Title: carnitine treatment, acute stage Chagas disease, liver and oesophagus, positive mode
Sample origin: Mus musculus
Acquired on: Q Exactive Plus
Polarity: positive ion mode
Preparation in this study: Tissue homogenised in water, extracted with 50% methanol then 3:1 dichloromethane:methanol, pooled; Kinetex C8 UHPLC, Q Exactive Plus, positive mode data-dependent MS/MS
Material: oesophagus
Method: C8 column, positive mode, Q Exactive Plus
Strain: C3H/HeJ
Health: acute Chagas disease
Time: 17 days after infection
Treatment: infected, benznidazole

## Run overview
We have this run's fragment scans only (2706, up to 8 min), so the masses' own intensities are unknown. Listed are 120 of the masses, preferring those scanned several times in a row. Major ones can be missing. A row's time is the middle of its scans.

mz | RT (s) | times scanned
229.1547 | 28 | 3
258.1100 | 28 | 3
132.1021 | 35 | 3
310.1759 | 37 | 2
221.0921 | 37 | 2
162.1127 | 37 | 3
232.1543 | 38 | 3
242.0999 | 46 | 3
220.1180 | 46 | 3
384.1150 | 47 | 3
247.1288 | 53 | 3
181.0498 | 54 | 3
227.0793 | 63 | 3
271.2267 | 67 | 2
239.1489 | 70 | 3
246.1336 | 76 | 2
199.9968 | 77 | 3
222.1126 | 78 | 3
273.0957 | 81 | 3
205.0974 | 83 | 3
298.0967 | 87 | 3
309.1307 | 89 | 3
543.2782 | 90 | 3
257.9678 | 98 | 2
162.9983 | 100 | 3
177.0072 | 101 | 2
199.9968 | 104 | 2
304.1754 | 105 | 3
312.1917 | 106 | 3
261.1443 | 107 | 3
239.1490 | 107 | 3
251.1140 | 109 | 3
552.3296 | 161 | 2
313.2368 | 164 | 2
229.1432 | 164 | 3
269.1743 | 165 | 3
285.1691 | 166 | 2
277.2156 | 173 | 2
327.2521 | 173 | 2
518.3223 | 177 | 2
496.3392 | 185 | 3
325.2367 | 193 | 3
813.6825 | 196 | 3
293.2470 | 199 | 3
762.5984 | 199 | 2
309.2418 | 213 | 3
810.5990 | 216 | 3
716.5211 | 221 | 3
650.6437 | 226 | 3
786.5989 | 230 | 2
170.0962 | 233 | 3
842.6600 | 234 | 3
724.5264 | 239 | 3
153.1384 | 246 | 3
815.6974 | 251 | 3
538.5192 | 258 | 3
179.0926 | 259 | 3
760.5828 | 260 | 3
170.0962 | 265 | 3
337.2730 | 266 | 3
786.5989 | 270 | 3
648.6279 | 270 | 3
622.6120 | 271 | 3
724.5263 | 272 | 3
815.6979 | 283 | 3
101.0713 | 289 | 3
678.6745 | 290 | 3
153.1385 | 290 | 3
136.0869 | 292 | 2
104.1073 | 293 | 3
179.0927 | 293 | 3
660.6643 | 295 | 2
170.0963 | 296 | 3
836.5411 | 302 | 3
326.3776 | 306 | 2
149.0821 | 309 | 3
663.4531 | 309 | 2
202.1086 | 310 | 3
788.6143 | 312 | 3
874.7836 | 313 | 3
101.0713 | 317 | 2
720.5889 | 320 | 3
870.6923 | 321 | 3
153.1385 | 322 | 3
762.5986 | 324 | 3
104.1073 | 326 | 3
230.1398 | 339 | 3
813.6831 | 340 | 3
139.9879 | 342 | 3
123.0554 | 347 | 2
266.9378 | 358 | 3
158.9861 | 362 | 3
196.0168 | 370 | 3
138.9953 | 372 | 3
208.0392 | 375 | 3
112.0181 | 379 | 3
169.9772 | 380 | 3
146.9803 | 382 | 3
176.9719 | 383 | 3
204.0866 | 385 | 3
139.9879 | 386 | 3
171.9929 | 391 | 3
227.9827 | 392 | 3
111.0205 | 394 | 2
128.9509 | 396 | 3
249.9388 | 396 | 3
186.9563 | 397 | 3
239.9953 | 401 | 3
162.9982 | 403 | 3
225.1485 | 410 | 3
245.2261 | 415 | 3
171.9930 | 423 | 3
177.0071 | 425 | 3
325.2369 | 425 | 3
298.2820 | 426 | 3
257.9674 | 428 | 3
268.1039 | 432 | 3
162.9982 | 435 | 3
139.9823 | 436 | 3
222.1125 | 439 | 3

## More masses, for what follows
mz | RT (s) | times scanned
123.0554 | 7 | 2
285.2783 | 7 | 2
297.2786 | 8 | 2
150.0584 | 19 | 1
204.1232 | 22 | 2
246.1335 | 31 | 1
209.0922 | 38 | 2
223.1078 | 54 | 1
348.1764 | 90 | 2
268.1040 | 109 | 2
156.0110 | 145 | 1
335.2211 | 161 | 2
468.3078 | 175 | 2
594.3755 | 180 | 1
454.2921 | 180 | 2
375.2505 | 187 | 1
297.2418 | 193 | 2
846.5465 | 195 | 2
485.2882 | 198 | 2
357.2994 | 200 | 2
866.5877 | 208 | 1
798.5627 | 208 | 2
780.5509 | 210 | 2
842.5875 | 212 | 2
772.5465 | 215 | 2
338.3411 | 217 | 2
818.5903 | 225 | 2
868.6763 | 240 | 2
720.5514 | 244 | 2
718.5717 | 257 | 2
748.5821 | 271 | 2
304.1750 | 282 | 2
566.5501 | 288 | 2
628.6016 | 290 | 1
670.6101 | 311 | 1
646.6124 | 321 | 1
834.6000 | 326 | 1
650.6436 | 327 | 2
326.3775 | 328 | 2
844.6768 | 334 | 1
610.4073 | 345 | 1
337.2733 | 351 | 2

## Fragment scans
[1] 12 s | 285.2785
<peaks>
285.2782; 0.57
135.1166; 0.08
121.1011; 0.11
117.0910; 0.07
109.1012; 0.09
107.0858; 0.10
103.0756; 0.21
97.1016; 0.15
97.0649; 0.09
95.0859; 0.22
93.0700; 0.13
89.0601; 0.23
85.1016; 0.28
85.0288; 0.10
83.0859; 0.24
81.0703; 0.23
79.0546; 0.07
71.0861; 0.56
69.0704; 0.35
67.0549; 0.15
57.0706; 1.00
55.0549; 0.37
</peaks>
Tentatively stearic acid, CCCCCCCCCCCCCCCCCC(=O)O or a related isomer (C18H36O2, [M+H]+). Class: Fatty Acyls.
Assigned peaks: 285.2782 = C18H37O2+ precursor; 135.1166 = C10H15+; 121.1011 = C9H13+; 117.0910 = C6H13O2+ (C12H24 lost); 109.1012 = C8H13+; 107.0858 = C8H11+; 103.0756 = C5H11O2+ (C13H26 lost); 97.1016 = C7H13+ (C11H24O2 lost); 97.0649 = C6H9O+; 95.0859 = C7H11+; 93.0700 = C7H9+; 85.1016 = C6H13+; 83.0859 = C6H11+; 81.0703 = C6H9+; 79.0546 = C6H7+; 71.0861 = C5H11+; 69.0704 = C5H9+; 67.0549 = C5H7+; 57.0706 = C4H9+; 55.0549 = C4H7+

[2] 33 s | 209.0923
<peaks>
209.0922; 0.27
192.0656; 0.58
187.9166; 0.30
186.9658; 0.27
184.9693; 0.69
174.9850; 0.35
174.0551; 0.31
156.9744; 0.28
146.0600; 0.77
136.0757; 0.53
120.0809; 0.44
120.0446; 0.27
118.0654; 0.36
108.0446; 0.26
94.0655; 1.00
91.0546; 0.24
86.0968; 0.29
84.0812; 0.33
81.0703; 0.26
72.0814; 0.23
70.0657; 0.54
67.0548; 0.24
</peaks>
Best structure, with high confidence: Kynurenine, Nc1ccccc1C(=O)CC(N)C(=O)O (C10H12N2O3, [M+H]+).
Assigned peaks: 209.0922 = C10H13N2O3+ precursor; 192.0656 = C10H10NO3+ (NH3 lost); 174.0551 = C10H8NO2+ (H2O + NH3 lost); 146.0600 = C9H8NO+ (CH5NO2 lost); 136.0757 = C8H10NO+ (C2H3NO2 lost); 120.0809 = C8H10N+ (C2H3NO3 lost); 120.0446 = C7H6NO+ (C3H7NO2 lost); 118.0654 = C8H8N+ (C2H5NO3 lost); 108.0446 = C6H6NO+ (C4H7NO2 lost); 94.0655 = C6H8N+ (C4H5NO3 lost); 91.0546 = C7H7+ (C3H6N2O3 lost); 84.0812 = C5H10N+ (C5H3NO3 lost); 81.0703 = C6H9+ (C4H4N2O3 lost); 72.0814 = C4H10N+ (C6H3NO3 lost); 70.0657 = C4H8N+ (C6H5NO3 lost); 67.0548 = C5H7+ (C5H6N2O3 lost)
Structure candidates for C10H12N2O3 [M+H]+, most likely first: 93% Kynurenine, Nc1ccccc1C(=O)CC(N)C(=O)O; 7% other

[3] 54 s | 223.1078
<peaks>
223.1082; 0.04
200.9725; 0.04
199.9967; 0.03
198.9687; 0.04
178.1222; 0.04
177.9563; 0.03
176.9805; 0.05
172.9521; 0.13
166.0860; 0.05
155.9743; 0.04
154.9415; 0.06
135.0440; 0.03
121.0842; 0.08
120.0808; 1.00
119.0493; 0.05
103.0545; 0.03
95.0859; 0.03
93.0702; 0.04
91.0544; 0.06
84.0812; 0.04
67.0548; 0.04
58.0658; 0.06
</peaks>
Tentatively Glycyl-phenylalanine, NCC(=O)NC(Cc1ccccc1)C(=O)O or a related isomer (C11H14N2O3, [M+H]+). Class: Carboxylic acids and derivatives.
Assigned peaks: 223.1082 = C11H15N2O3+ precursor; 166.0860 = C9H12NO2+ (C2H3NO lost); 120.0808 = C8H10N+ (C3H5NO3 lost); 119.0493 = C8H7O+ (C3H8N2O2 lost); 93.0702 = C7H9+ (C4H6N2O3 lost); 91.0544 = C7H7+ (C4H8N2O3 lost); 58.0658 = C3H8N+ (C8H7NO3 lost)

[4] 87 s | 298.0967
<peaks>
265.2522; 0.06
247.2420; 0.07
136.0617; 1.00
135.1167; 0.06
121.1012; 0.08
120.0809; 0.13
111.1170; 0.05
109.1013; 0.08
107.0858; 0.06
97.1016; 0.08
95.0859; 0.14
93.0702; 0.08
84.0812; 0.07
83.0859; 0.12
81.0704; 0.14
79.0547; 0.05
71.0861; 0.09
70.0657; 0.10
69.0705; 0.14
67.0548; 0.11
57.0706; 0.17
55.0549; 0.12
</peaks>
[M+H]+ of C11H15N5O3S, probably 5'-methylthioadenosine, CSCC1OC(n2cnc3c(N)ncnc32)C(O)C1O.
Assigned peaks: 136.0617 = C5H6N5+ protonated adenine; 120.0809 = C8H10N+ (C3H6N4O3S lost); 111.1170 = C8H15+ (C3HN5O3S lost); 109.1013 = C8H13+ (C3H3N5O3S lost); 107.0858 = C8H11+ (C3H5N5O3S lost); 97.1016 = C7H13+; 95.0859 = C7H11+; 93.0702 = C7H9+; 84.0812 = C5H10N+; 83.0859 = C6H11+; 81.0704 = C6H9+; 79.0547 = C6H7+; 71.0861 = C5H11+; 70.0657 = C4H8N+; 69.0705 = C5H9+; 67.0548 = C5H7+; 57.0706 = C4H9+; 55.0549 = C4H7+
Structure candidates for C11H15N5O3S [M+H]+, most likely first: 81% 5'-methylthioadenosine, CSCC1OC(n2cnc3c(N)ncnc32)C(O)C1O; 19% other

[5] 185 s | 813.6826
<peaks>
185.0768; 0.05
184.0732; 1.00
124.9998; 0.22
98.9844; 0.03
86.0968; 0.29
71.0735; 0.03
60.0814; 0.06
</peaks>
[M+H]+ of SM 42:2;O2, C47H93N2O6P (rule-based lipid annotation).
Assigned peaks: 184.0732 = C5H15NO4P+; 124.9998 = C2H6O4P+; 86.0968 = C5H12N+; 60.0814 = C3H10N+

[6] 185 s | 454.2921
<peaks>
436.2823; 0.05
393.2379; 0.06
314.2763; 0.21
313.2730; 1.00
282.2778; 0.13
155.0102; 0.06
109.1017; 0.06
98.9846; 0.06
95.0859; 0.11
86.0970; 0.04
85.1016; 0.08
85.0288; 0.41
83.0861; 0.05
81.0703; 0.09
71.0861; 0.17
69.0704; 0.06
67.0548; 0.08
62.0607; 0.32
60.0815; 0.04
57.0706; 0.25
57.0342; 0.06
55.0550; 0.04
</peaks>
Fragments are those of a lysophosphatidylethanolamine. Mass fits LPE 16:0, C21H44NO7P, as [M+H]+.
Assigned peaks: 436.2823 = C21H43NO6P+ (H2O lost); 155.0102 = C3H8O5P+; 109.1017 = C8H13+; 98.9846 = H4O4P+; 95.0859 = C7H11+; 85.1016 = C6H13+; 85.0288 = C4H5O2+; 83.0861 = C6H11+; 81.0703 = C6H9+; 71.0861 = C5H11+; 69.0704 = C5H9+; 67.0548 = C5H7+; 62.0607 = C2H8NO+; 57.0706 = C4H9+; 57.0342 = C3H5O+; 55.0550 = C4H7+

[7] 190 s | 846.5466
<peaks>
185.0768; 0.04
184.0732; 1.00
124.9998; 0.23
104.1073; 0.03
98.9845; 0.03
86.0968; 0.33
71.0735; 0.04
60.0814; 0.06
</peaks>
A weak lead: PC 36:4;O4, C44H80NO12P, [M+H]+.
Assigned peaks: 184.0732 = C5H15NO4P+; 124.9998 = C2H6O4P+; 86.0968 = C5H12N+; 60.0814 = C3H10N+

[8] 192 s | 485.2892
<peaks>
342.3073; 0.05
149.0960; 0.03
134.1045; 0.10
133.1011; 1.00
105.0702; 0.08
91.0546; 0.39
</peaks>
Level 3: C29H40O6 | [M+H]+ | CCCc1ccc(C2OC(C(O)CO)C3OC(c4ccc(CCC)cc4)OC(CCC)C3O2)cc1 or isomer.
Assigned peaks: 149.0960 = C10H13O+; 133.1011 = C10H13+; 105.0702 = C8H9+; 91.0546 = C7H7+

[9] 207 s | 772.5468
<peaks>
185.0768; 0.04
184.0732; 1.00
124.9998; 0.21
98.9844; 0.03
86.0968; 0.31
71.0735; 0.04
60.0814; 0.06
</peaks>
Probably PC 34:3;O, C42H78NO9P, as [M+H]+.
Assigned peaks: 184.0732 = C5H15NO4P+; 124.9998 = C2H6O4P+; 86.0968 = C5H12N+; 60.0814 = C3H10N+

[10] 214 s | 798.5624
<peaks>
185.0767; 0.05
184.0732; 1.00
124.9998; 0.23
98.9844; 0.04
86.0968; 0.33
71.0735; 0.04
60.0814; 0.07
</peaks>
Lipid PC 36:4;O (C44H80NO9P, [M+H]+); chains and positions are not fixed.
Assigned peaks: 184.0732 = C5H15NO4P+; 124.9998 = C2H6O4P+; 86.0968 = C5H12N+; 60.0814 = C3H10N+

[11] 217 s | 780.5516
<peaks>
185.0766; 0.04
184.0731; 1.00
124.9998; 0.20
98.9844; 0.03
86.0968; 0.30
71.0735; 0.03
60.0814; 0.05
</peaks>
Elutes with scan 10, and together they fit one molecule, C44H80NO9P, as [M+H]+ there and [M+H-H2O]+ here. From this scan alone: [M+H]+ of PC 36:5, C44H78NO8P (rule-based lipid annotation).
Assigned peaks: 184.0731 = C5H15NO4P+; 124.9998 = C2H6O4P+; 86.0968 = C5H12N+; 60.0814 = C3H10N+

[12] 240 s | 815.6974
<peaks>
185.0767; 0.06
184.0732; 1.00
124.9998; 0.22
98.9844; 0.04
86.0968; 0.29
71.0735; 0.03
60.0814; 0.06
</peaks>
SM 42:1;O2, C47H95N2O6P, [M+H]+; sphingomyelin by its class-specific fragments. Only the total of carbons and double bonds is known.
Assigned peaks: 184.0732 = C5H15NO4P+; 124.9998 = C2H6O4P+; 86.0968 = C5H12N+; 60.0814 = C3H10N+

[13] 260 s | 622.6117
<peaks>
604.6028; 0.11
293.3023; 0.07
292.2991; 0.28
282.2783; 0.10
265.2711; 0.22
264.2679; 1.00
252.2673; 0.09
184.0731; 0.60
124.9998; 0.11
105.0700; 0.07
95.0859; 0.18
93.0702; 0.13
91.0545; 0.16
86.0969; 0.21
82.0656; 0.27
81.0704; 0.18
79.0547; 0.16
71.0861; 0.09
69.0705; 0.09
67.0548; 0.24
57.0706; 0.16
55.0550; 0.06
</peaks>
The fragments point to ceramide: Cer 18:1;O2/22:0, C40H79NO3, [M+H]+.
Assigned peaks: 604.6028 = C40H78NO2+ (H2O lost); 105.0700 = C8H9+; 95.0859 = C7H11+; 93.0702 = C7H9+; 91.0545 = C7H7+; 82.0656 = C5H8N+; 81.0704 = C6H9+; 79.0547 = C6H7+; 71.0861 = C5H11+; 69.0705 = C5H9+; 67.0548 = C5H7+; 57.0706 = C4H9+; 55.0550 = C4H7+

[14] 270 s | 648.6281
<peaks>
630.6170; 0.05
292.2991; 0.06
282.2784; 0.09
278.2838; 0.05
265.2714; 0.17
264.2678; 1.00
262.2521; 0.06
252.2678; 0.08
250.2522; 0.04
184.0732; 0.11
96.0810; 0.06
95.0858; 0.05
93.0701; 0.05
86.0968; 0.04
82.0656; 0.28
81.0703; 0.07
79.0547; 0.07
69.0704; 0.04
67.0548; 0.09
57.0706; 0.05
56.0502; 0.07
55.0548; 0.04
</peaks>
Level 3: Cer 18:1;O2/24:1 | C42H81NO3 | [M+H]+.
Assigned peaks: 630.6170 = C42H80NO2+ (H2O lost); 278.2838 = C19H36N+; 96.0810 = C6H10N+; 95.0858 = C7H11+; 93.0701 = C7H9+; 82.0656 = C5H8N+; 81.0703 = C6H9+; 79.0547 = C6H7+; 67.0548 = C5H7+; 57.0706 = C4H9+; 56.0502 = C3H6N+; 55.0548 = C4H7+

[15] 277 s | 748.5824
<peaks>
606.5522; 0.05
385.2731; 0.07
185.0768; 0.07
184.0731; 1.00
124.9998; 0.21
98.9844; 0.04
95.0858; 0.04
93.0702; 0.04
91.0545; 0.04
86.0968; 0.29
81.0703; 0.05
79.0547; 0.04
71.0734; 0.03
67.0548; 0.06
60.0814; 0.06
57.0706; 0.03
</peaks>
Lipid: PC 33:0 (C41H82NO8P, [M+H]+).
Assigned peaks: 184.0731 = C5H15NO4P+; 124.9998 = C2H6O4P+; 95.0858 = C7H11+; 91.0545 = C7H7+; 86.0968 = C5H12N+; 81.0703 = C6H9+; 79.0547 = C6H7+; 67.0548 = C5H7+; 60.0814 = C3H10N+

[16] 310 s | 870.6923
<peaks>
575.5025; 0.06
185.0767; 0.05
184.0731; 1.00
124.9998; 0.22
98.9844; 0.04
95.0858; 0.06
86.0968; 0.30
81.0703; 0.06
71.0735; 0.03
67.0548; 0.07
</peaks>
Fragments are those of a phosphatidylcholine. Mass fits PC 42:2, C50H96NO8P, as [M+H]+.
Assigned peaks: 575.5025 = C37H67O4+; 184.0731 = C5H15NO4P+; 124.9998 = C2H6O4P+; 95.0858 = C7H11+; 86.0968 = C5H12N+; 81.0703 = C6H9+; 67.0548 = C5H7+

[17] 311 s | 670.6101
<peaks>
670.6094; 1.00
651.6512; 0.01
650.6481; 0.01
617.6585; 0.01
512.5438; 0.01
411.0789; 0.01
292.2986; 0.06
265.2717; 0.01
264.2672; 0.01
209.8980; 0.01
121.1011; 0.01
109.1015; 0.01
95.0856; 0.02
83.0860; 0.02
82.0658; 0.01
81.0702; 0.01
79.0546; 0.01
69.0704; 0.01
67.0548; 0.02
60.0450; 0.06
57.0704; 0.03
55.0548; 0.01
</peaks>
Lipid Cer 42:2;O2 (C42H81NO3, [M+Na]+); chains and positions are not fixed. Another ion of the same compound would help confirm this.
Assigned peaks: 670.6094 = C42H81NNaO3+ precursor; 292.2986 = C18H39NNa+; 264.2672 = C16H35NNa+; 121.1011 = C9H13+; 109.1015 = C8H13+; 95.0856 = C7H11+; 83.0860 = C6H11+; 82.0658 = C5H8N+; 81.0702 = C6H9+; 79.0546 = C6H7+; 69.0704 = C5H9+; 67.0548 = C5H7+; 60.0450 = C2H6NO+; 57.0704 = C4H9+; 55.0548 = C4H7+

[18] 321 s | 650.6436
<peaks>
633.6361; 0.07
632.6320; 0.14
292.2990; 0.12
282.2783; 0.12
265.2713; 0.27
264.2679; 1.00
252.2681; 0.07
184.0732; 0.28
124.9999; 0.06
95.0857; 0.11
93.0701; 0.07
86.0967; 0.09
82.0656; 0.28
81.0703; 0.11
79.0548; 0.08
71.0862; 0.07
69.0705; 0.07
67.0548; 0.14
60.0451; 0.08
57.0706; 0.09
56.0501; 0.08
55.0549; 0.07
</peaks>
[M+H]+ of Cer 18:1;O2/24:0, C42H83NO3 (rule-based lipid annotation).
Assigned peaks: 252.2681 = C17H34N+; 95.0857 = C7H11+; 93.0701 = C7H9+; 82.0656 = C5H8N+; 81.0703 = C6H9+; 79.0548 = C6H7+; 71.0862 = C5H11+; 69.0705 = C5H9+; 67.0548 = C5H7+; 60.0451 = C2H6NO+; 57.0706 = C4H9+; 56.0501 = C3H6N+; 55.0549 = C4H7+

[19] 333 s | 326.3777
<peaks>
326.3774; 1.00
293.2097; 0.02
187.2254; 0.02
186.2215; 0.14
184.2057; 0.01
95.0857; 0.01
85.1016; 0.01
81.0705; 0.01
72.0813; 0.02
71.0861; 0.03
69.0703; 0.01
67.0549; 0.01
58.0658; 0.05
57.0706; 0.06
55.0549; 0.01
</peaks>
[M]+ of C22H48N: Didecyl-dimethylammonium, CCCCCCCCCC[N+](C)(C)CCCCCCCCCC, or an isomer much like it. Class: Organonitrogen compounds.
Assigned peaks: 326.3774 = C22H48N+ precursor; 186.2215 = C12H28N+ (C10H20 lost); 184.2057 = C12H26N+ (C10H22 lost); 85.1016 = C6H13+; 72.0813 = C4H10N+; 71.0861 = C5H11+; 69.0703 = C5H9+; 58.0658 = C3H8N+; 57.0706 = C4H9+; 55.0549 = C4H7+

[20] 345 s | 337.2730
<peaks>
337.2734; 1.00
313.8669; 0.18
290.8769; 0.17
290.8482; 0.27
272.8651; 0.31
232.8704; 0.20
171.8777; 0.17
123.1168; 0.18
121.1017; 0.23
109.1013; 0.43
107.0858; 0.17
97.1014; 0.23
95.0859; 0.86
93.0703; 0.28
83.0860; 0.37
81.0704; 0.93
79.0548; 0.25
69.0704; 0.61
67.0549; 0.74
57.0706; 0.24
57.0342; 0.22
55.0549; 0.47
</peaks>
A weak lead: MG 18:2, C21H38O4, [M+H-H2O]+.
Assigned peaks: 337.2734 = C21H37O3+ precursor; 123.1168 = C9H15+; 121.1017 = C9H13+; 109.1013 = C8H13+; 107.0858 = C8H11+; 97.1014 = C7H13+; 95.0859 = C7H11+; 93.0703 = C7H9+; 83.0860 = C6H11+; 81.0704 = C6H9+; 79.0548 = C6H7+; 69.0704 = C5H9+; 67.0549 = C5H7+; 57.0706 = C4H9+; 57.0342 = C3H5O+; 55.0549 = C4H7+

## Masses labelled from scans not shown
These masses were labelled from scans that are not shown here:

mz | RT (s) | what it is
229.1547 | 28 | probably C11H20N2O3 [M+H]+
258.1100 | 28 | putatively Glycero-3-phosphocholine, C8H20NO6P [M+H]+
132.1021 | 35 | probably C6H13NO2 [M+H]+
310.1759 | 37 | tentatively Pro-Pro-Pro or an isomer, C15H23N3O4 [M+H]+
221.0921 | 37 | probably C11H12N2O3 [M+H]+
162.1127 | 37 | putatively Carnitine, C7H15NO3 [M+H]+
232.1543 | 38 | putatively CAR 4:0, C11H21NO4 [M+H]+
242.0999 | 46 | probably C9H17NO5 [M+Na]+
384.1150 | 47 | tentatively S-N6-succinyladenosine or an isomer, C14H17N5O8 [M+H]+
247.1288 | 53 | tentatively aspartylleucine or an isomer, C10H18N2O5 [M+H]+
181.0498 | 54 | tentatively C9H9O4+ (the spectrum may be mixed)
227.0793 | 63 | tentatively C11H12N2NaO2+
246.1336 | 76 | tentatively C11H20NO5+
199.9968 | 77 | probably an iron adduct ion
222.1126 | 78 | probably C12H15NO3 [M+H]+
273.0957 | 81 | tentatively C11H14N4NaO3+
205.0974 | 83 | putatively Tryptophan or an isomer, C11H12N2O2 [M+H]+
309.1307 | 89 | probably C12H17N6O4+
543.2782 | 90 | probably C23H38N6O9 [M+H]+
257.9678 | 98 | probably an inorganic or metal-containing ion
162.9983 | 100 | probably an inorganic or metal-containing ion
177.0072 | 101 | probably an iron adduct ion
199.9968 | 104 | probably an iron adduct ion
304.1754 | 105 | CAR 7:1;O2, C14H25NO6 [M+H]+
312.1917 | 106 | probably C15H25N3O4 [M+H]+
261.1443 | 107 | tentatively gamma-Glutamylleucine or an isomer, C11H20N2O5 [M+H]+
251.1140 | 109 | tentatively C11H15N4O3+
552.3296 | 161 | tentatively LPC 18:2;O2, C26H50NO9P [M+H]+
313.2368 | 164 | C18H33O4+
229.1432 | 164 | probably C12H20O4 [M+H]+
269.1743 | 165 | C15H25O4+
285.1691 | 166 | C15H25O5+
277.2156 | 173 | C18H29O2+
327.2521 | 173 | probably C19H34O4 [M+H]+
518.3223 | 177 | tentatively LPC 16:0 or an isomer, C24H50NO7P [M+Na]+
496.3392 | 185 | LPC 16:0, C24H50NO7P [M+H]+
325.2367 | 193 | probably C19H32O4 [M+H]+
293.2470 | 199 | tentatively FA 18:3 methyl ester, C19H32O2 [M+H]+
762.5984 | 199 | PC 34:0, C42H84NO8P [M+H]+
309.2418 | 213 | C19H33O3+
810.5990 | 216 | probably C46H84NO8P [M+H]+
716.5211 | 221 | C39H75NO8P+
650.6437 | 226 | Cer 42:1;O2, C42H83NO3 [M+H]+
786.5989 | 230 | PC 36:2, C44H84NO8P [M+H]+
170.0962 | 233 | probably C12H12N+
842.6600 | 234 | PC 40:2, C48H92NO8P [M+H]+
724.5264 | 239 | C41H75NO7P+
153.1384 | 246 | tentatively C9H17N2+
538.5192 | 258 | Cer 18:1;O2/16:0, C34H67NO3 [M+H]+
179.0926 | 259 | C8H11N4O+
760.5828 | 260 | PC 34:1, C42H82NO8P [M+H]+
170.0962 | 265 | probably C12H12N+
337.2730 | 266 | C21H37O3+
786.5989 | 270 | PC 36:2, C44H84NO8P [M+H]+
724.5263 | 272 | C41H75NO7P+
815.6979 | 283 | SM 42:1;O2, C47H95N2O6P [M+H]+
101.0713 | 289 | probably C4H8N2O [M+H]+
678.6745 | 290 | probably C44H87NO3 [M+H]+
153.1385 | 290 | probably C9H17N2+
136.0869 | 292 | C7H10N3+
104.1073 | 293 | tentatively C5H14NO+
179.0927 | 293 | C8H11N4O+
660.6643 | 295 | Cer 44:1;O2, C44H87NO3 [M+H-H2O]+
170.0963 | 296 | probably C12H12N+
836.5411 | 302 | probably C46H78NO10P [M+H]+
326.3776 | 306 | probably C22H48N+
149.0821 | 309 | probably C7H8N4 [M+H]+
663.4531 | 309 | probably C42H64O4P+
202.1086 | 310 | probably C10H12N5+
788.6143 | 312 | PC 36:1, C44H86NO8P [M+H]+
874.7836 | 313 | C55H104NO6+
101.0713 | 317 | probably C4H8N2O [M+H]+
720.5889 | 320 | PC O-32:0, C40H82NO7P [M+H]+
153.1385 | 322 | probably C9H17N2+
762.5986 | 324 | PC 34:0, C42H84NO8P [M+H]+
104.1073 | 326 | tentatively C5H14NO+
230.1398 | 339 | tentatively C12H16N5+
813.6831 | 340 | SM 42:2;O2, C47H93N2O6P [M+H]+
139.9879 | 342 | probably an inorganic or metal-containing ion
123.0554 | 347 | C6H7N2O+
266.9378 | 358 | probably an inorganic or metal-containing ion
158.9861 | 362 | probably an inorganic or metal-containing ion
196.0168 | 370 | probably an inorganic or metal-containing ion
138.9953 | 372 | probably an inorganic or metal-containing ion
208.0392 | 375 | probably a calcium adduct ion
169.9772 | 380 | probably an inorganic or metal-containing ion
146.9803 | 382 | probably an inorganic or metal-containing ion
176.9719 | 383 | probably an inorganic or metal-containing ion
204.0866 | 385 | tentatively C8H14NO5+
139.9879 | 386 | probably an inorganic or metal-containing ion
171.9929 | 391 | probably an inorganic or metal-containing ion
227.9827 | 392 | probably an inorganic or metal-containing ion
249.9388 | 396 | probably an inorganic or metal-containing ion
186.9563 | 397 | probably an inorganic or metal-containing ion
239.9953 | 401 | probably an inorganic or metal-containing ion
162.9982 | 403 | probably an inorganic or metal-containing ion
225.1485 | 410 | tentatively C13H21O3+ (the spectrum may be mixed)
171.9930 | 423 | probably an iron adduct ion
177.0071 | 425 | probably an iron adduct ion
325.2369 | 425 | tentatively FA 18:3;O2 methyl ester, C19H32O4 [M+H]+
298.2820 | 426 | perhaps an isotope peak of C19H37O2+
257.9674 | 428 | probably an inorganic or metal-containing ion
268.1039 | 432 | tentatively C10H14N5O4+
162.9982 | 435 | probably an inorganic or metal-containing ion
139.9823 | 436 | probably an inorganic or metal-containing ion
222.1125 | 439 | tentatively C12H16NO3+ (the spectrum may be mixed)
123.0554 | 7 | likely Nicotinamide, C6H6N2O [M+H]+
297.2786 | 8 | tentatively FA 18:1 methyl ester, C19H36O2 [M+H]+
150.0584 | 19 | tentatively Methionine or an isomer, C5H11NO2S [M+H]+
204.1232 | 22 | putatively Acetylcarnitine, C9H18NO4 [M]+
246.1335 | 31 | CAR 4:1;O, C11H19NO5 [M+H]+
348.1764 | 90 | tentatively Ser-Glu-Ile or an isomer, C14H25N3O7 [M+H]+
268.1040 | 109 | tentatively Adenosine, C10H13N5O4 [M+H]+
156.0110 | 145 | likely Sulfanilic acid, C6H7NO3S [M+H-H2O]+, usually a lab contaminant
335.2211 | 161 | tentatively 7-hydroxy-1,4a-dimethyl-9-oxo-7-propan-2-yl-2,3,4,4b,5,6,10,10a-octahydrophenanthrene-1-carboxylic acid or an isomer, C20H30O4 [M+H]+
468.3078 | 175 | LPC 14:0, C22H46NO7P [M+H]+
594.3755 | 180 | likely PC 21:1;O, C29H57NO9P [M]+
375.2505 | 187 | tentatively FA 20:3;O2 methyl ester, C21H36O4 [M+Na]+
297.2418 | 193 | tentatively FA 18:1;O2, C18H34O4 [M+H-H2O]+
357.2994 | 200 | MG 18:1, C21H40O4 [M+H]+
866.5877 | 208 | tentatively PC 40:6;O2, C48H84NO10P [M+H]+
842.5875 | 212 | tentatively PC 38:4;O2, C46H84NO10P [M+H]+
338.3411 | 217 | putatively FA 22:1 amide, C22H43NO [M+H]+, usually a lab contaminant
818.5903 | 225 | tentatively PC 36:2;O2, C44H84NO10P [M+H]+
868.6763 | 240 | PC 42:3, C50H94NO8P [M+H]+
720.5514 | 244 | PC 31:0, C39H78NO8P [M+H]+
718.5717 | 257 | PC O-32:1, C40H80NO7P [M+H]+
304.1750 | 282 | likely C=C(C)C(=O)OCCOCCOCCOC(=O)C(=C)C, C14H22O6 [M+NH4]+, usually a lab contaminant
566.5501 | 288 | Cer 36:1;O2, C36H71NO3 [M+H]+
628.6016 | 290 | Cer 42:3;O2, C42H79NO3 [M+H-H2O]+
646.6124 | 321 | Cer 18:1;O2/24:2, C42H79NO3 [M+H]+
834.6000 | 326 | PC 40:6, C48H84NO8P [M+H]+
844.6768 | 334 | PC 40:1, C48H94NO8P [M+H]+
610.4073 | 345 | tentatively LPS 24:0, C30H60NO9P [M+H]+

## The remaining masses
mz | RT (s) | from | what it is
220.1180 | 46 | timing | probably [M+H]+ of the molecule that gives 242.0999 (C9H17NO5)
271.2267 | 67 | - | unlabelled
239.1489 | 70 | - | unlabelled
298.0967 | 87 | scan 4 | likely 5'-methylthioadenosine, C11H15N5O3S [M+H]+
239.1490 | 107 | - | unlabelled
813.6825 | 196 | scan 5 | SM 42:2;O2, C47H93N2O6P [M+H]+
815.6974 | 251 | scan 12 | SM 42:1;O2, C47H95N2O6P [M+H]+
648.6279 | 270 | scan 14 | Cer 18:1;O2/24:1, C42H81NO3 [M+H]+
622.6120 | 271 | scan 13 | Cer 18:1;O2/22:0, C40H79NO3 [M+H]+
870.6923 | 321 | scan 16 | PC 42:2, C50H96NO8P [M+H]+
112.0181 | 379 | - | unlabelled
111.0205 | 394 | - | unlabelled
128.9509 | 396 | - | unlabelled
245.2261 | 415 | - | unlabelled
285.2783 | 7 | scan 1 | tentatively stearic acid or an isomer, C18H36O2 [M+H]+
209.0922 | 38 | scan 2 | Kynurenine, C10H12N2O3 [M+H]+
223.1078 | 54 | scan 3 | tentatively Glycyl-phenylalanine or an isomer, C11H14N2O3 [M+H]+
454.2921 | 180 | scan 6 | LPE 16:0, C21H44NO7P [M+H]+
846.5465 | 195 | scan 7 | tentatively PC 36:4;O4, C44H80NO12P [M+H]+
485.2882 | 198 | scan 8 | tentatively CCCc1ccc(C2OC(C(O)CO)C3OC(c4ccc(CCC)cc4)OC(CCC)C3O2)cc1 or an isomer, C29H40O6 [M+H]+
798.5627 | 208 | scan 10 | PC 36:4;O, C44H80NO9P [M+H]+
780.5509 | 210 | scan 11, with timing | PC 36:5, C44H78NO8P [M+H]+, though it may just be [M+H-H2O]+ of the molecule that gives 798.5627 (PC 36:4;O)
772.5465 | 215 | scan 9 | likely PC 34:3;O, C42H78NO9P [M+H]+
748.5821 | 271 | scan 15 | PC 33:0, C41H82NO8P [M+H]+
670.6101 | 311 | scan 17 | likely Cer 42:2;O2, C42H81NO3 [M+Na]+
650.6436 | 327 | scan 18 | Cer 18:1;O2/24:0, C42H83NO3 [M+H]+
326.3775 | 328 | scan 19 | Didecyl-dimethylammonium or an isomer, C22H48N [M]+, usually a lab contaminant
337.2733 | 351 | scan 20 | tentatively MG 18:2, C21H38O4 [M+H-H2O]+

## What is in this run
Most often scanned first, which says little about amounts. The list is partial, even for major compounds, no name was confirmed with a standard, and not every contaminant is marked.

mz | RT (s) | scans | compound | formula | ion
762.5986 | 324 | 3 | PC 34:0 | C42H84NO8P | [M+H]+
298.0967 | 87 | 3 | likely 5'-methylthioadenosine | C11H15N5O3S | [M+H]+
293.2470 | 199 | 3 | tentatively FA 18:3 methyl ester | C19H32O2 | [M+H]+
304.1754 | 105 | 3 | CAR 7:1;O2 | C14H25NO6 | [M+H]+
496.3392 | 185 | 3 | LPC 16:0 | C24H50NO7P | [M+H]+
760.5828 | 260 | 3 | PC 34:1 | C42H82NO8P | [M+H]+
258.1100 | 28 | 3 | putatively Glycero-3-phosphocholine | C8H20NO6P | [M+H]+
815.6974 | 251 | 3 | SM 42:1;O2 | C47H95N2O6P | [M+H]+
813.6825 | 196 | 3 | SM 42:2;O2 | C47H93N2O6P | [M+H]+
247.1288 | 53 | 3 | tentatively aspartylleucine or an isomer | C10H18N2O5 | [M+H]+
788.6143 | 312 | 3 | PC 36:1 | C44H86NO8P | [M+H]+
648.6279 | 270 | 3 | Cer 18:1;O2/24:1 | C42H81NO3 | [M+H]+
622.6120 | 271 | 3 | Cer 18:1;O2/22:0 | C40H79NO3 | [M+H]+
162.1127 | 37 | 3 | putatively Carnitine | C7H15NO3 | [M+H]+
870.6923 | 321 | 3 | PC 42:2 | C50H96NO8P | [M+H]+
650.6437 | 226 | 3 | Cer 42:1;O2 | C42H83NO3 | [M+H]+
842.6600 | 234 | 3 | PC 40:2 | C48H92NO8P | [M+H]+
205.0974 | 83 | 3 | putatively Tryptophan or an isomer | C11H12N2O2 | [M+H]+
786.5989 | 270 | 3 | PC 36:2 | C44H84NO8P | [M+H]+
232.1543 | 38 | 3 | putatively CAR 4:0 | C11H21NO4 | [M+H]+
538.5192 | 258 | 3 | Cer 18:1;O2/16:0 | C34H67NO3 | [M+H]+
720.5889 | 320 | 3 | PC O-32:0 | C40H82NO7P | [M+H]+
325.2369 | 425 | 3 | tentatively FA 18:3;O2 methyl ester | C19H32O4 | [M+H]+
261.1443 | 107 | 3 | tentatively gamma-Glutamylleucine or an isomer | C11H20N2O5 | [M+H]+
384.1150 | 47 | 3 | tentatively S-N6-succinyladenosine or an isomer | C14H17N5O8 | [M+H]+
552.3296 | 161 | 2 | tentatively LPC 18:2;O2 | C26H50NO9P | [M+H]+
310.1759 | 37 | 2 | tentatively Pro-Pro-Pro or an isomer | C15H23N3O4 | [M+H]+
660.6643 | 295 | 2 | Cer 44:1;O2 | C44H87NO3 | [M+H-H2O]+
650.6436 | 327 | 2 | Cer 18:1;O2/24:0 | C42H83NO3 | [M+H]+
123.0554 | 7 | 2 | likely Nicotinamide | C6H6N2O | [M+H]+
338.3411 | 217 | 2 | putatively FA 22:1 amide, usually a lab contaminant | C22H43NO | [M+H]+
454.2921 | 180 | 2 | LPE 16:0 | C21H44NO7P | [M+H]+
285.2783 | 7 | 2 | tentatively stearic acid or an isomer | C18H36O2 | [M+H]+
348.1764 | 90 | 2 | tentatively Ser-Glu-Ile or an isomer | C14H25N3O7 | [M+H]+
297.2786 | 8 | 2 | tentatively FA 18:1 methyl ester | C19H36O2 | [M+H]+
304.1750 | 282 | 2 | likely C=C(C)C(=O)OCCOCCOCCOC(=O)C(=C)C, usually a lab contaminant | C14H22O6 | [M+NH4]+
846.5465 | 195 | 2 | tentatively PC 36:4;O4 | C44H80NO12P | [M+H]+
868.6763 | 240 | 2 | PC 42:3 | C50H94NO8P | [M+H]+
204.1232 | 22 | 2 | putatively Acetylcarnitine | C9H18NO4 | [M]+
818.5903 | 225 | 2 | tentatively PC 36:2;O2 | C44H84NO10P | [M+H]+
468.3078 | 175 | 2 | LPC 14:0 | C22H46NO7P | [M+H]+
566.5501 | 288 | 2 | Cer 36:1;O2 | C36H71NO3 | [M+H]+
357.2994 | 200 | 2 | MG 18:1 | C21H40O4 | [M+H]+
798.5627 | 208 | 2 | PC 36:4;O | C44H80NO9P | [M+H]+
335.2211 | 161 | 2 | tentatively 7-hydroxy-1,4a-dimethyl-9-oxo-7-propan-2-yl-2,3,4,4b,5,6,10,10a-octahydrophenanthrene-1-carboxylic acid or an isomer | C20H30O4 | [M+H]+
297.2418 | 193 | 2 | tentatively FA 18:1;O2 | C18H34O4 | [M+H-H2O]+
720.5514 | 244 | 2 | PC 31:0 | C39H78NO8P | [M+H]+
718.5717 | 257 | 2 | PC O-32:1 | C40H80NO7P | [M+H]+
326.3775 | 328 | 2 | Didecyl-dimethylammonium or an isomer, usually a lab contaminant | C22H48N | [M]+
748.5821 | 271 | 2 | PC 33:0 | C41H82NO8P | [M+H]+
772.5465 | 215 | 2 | likely PC 34:3;O | C42H78NO9P | [M+H]+
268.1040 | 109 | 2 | tentatively Adenosine | C10H13N5O4 | [M+H]+
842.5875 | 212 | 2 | tentatively PC 38:4;O2 | C46H84NO10P | [M+H]+
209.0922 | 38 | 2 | Kynurenine | C10H12N2O3 | [M+H]+
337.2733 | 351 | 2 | tentatively MG 18:2 | C21H38O4 | [M+H-H2O]+
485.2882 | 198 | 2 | tentatively CCCc1ccc(C2OC(C(O)CO)C3OC(c4ccc(CCC)cc4)OC(CCC)C3O2)cc1 or an isomer | C29H40O6 | [M+H]+
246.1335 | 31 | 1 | CAR 4:1;O | C11H19NO5 | [M+H]+
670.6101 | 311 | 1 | likely Cer 42:2;O2 | C42H81NO3 | [M+Na]+
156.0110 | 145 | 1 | likely Sulfanilic acid, usually a lab contaminant | C6H7NO3S | [M+H-H2O]+
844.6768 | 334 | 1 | PC 40:1 | C48H94NO8P | [M+H]+
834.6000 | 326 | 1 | PC 40:6 | C48H84NO8P | [M+H]+
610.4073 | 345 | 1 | tentatively LPS 24:0 | C30H60NO9P | [M+H]+
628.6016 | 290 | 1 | Cer 42:3;O2 | C42H79NO3 | [M+H-H2O]+
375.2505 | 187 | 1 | tentatively FA 20:3;O2 methyl ester | C21H36O4 | [M+Na]+
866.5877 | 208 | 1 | tentatively PC 40:6;O2 | C48H84NO10P | [M+H]+
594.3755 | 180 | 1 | likely PC 21:1;O | C29H57NO9P | [M]+
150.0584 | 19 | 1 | tentatively Methionine or an isomer | C5H11NO2S | [M+H]+
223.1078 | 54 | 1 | tentatively Glycyl-phenylalanine or an isomer | C11H14N2O3 | [M+H]+
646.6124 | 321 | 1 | Cer 18:1;O2/24:2 | C42H79NO3 | [M+H]+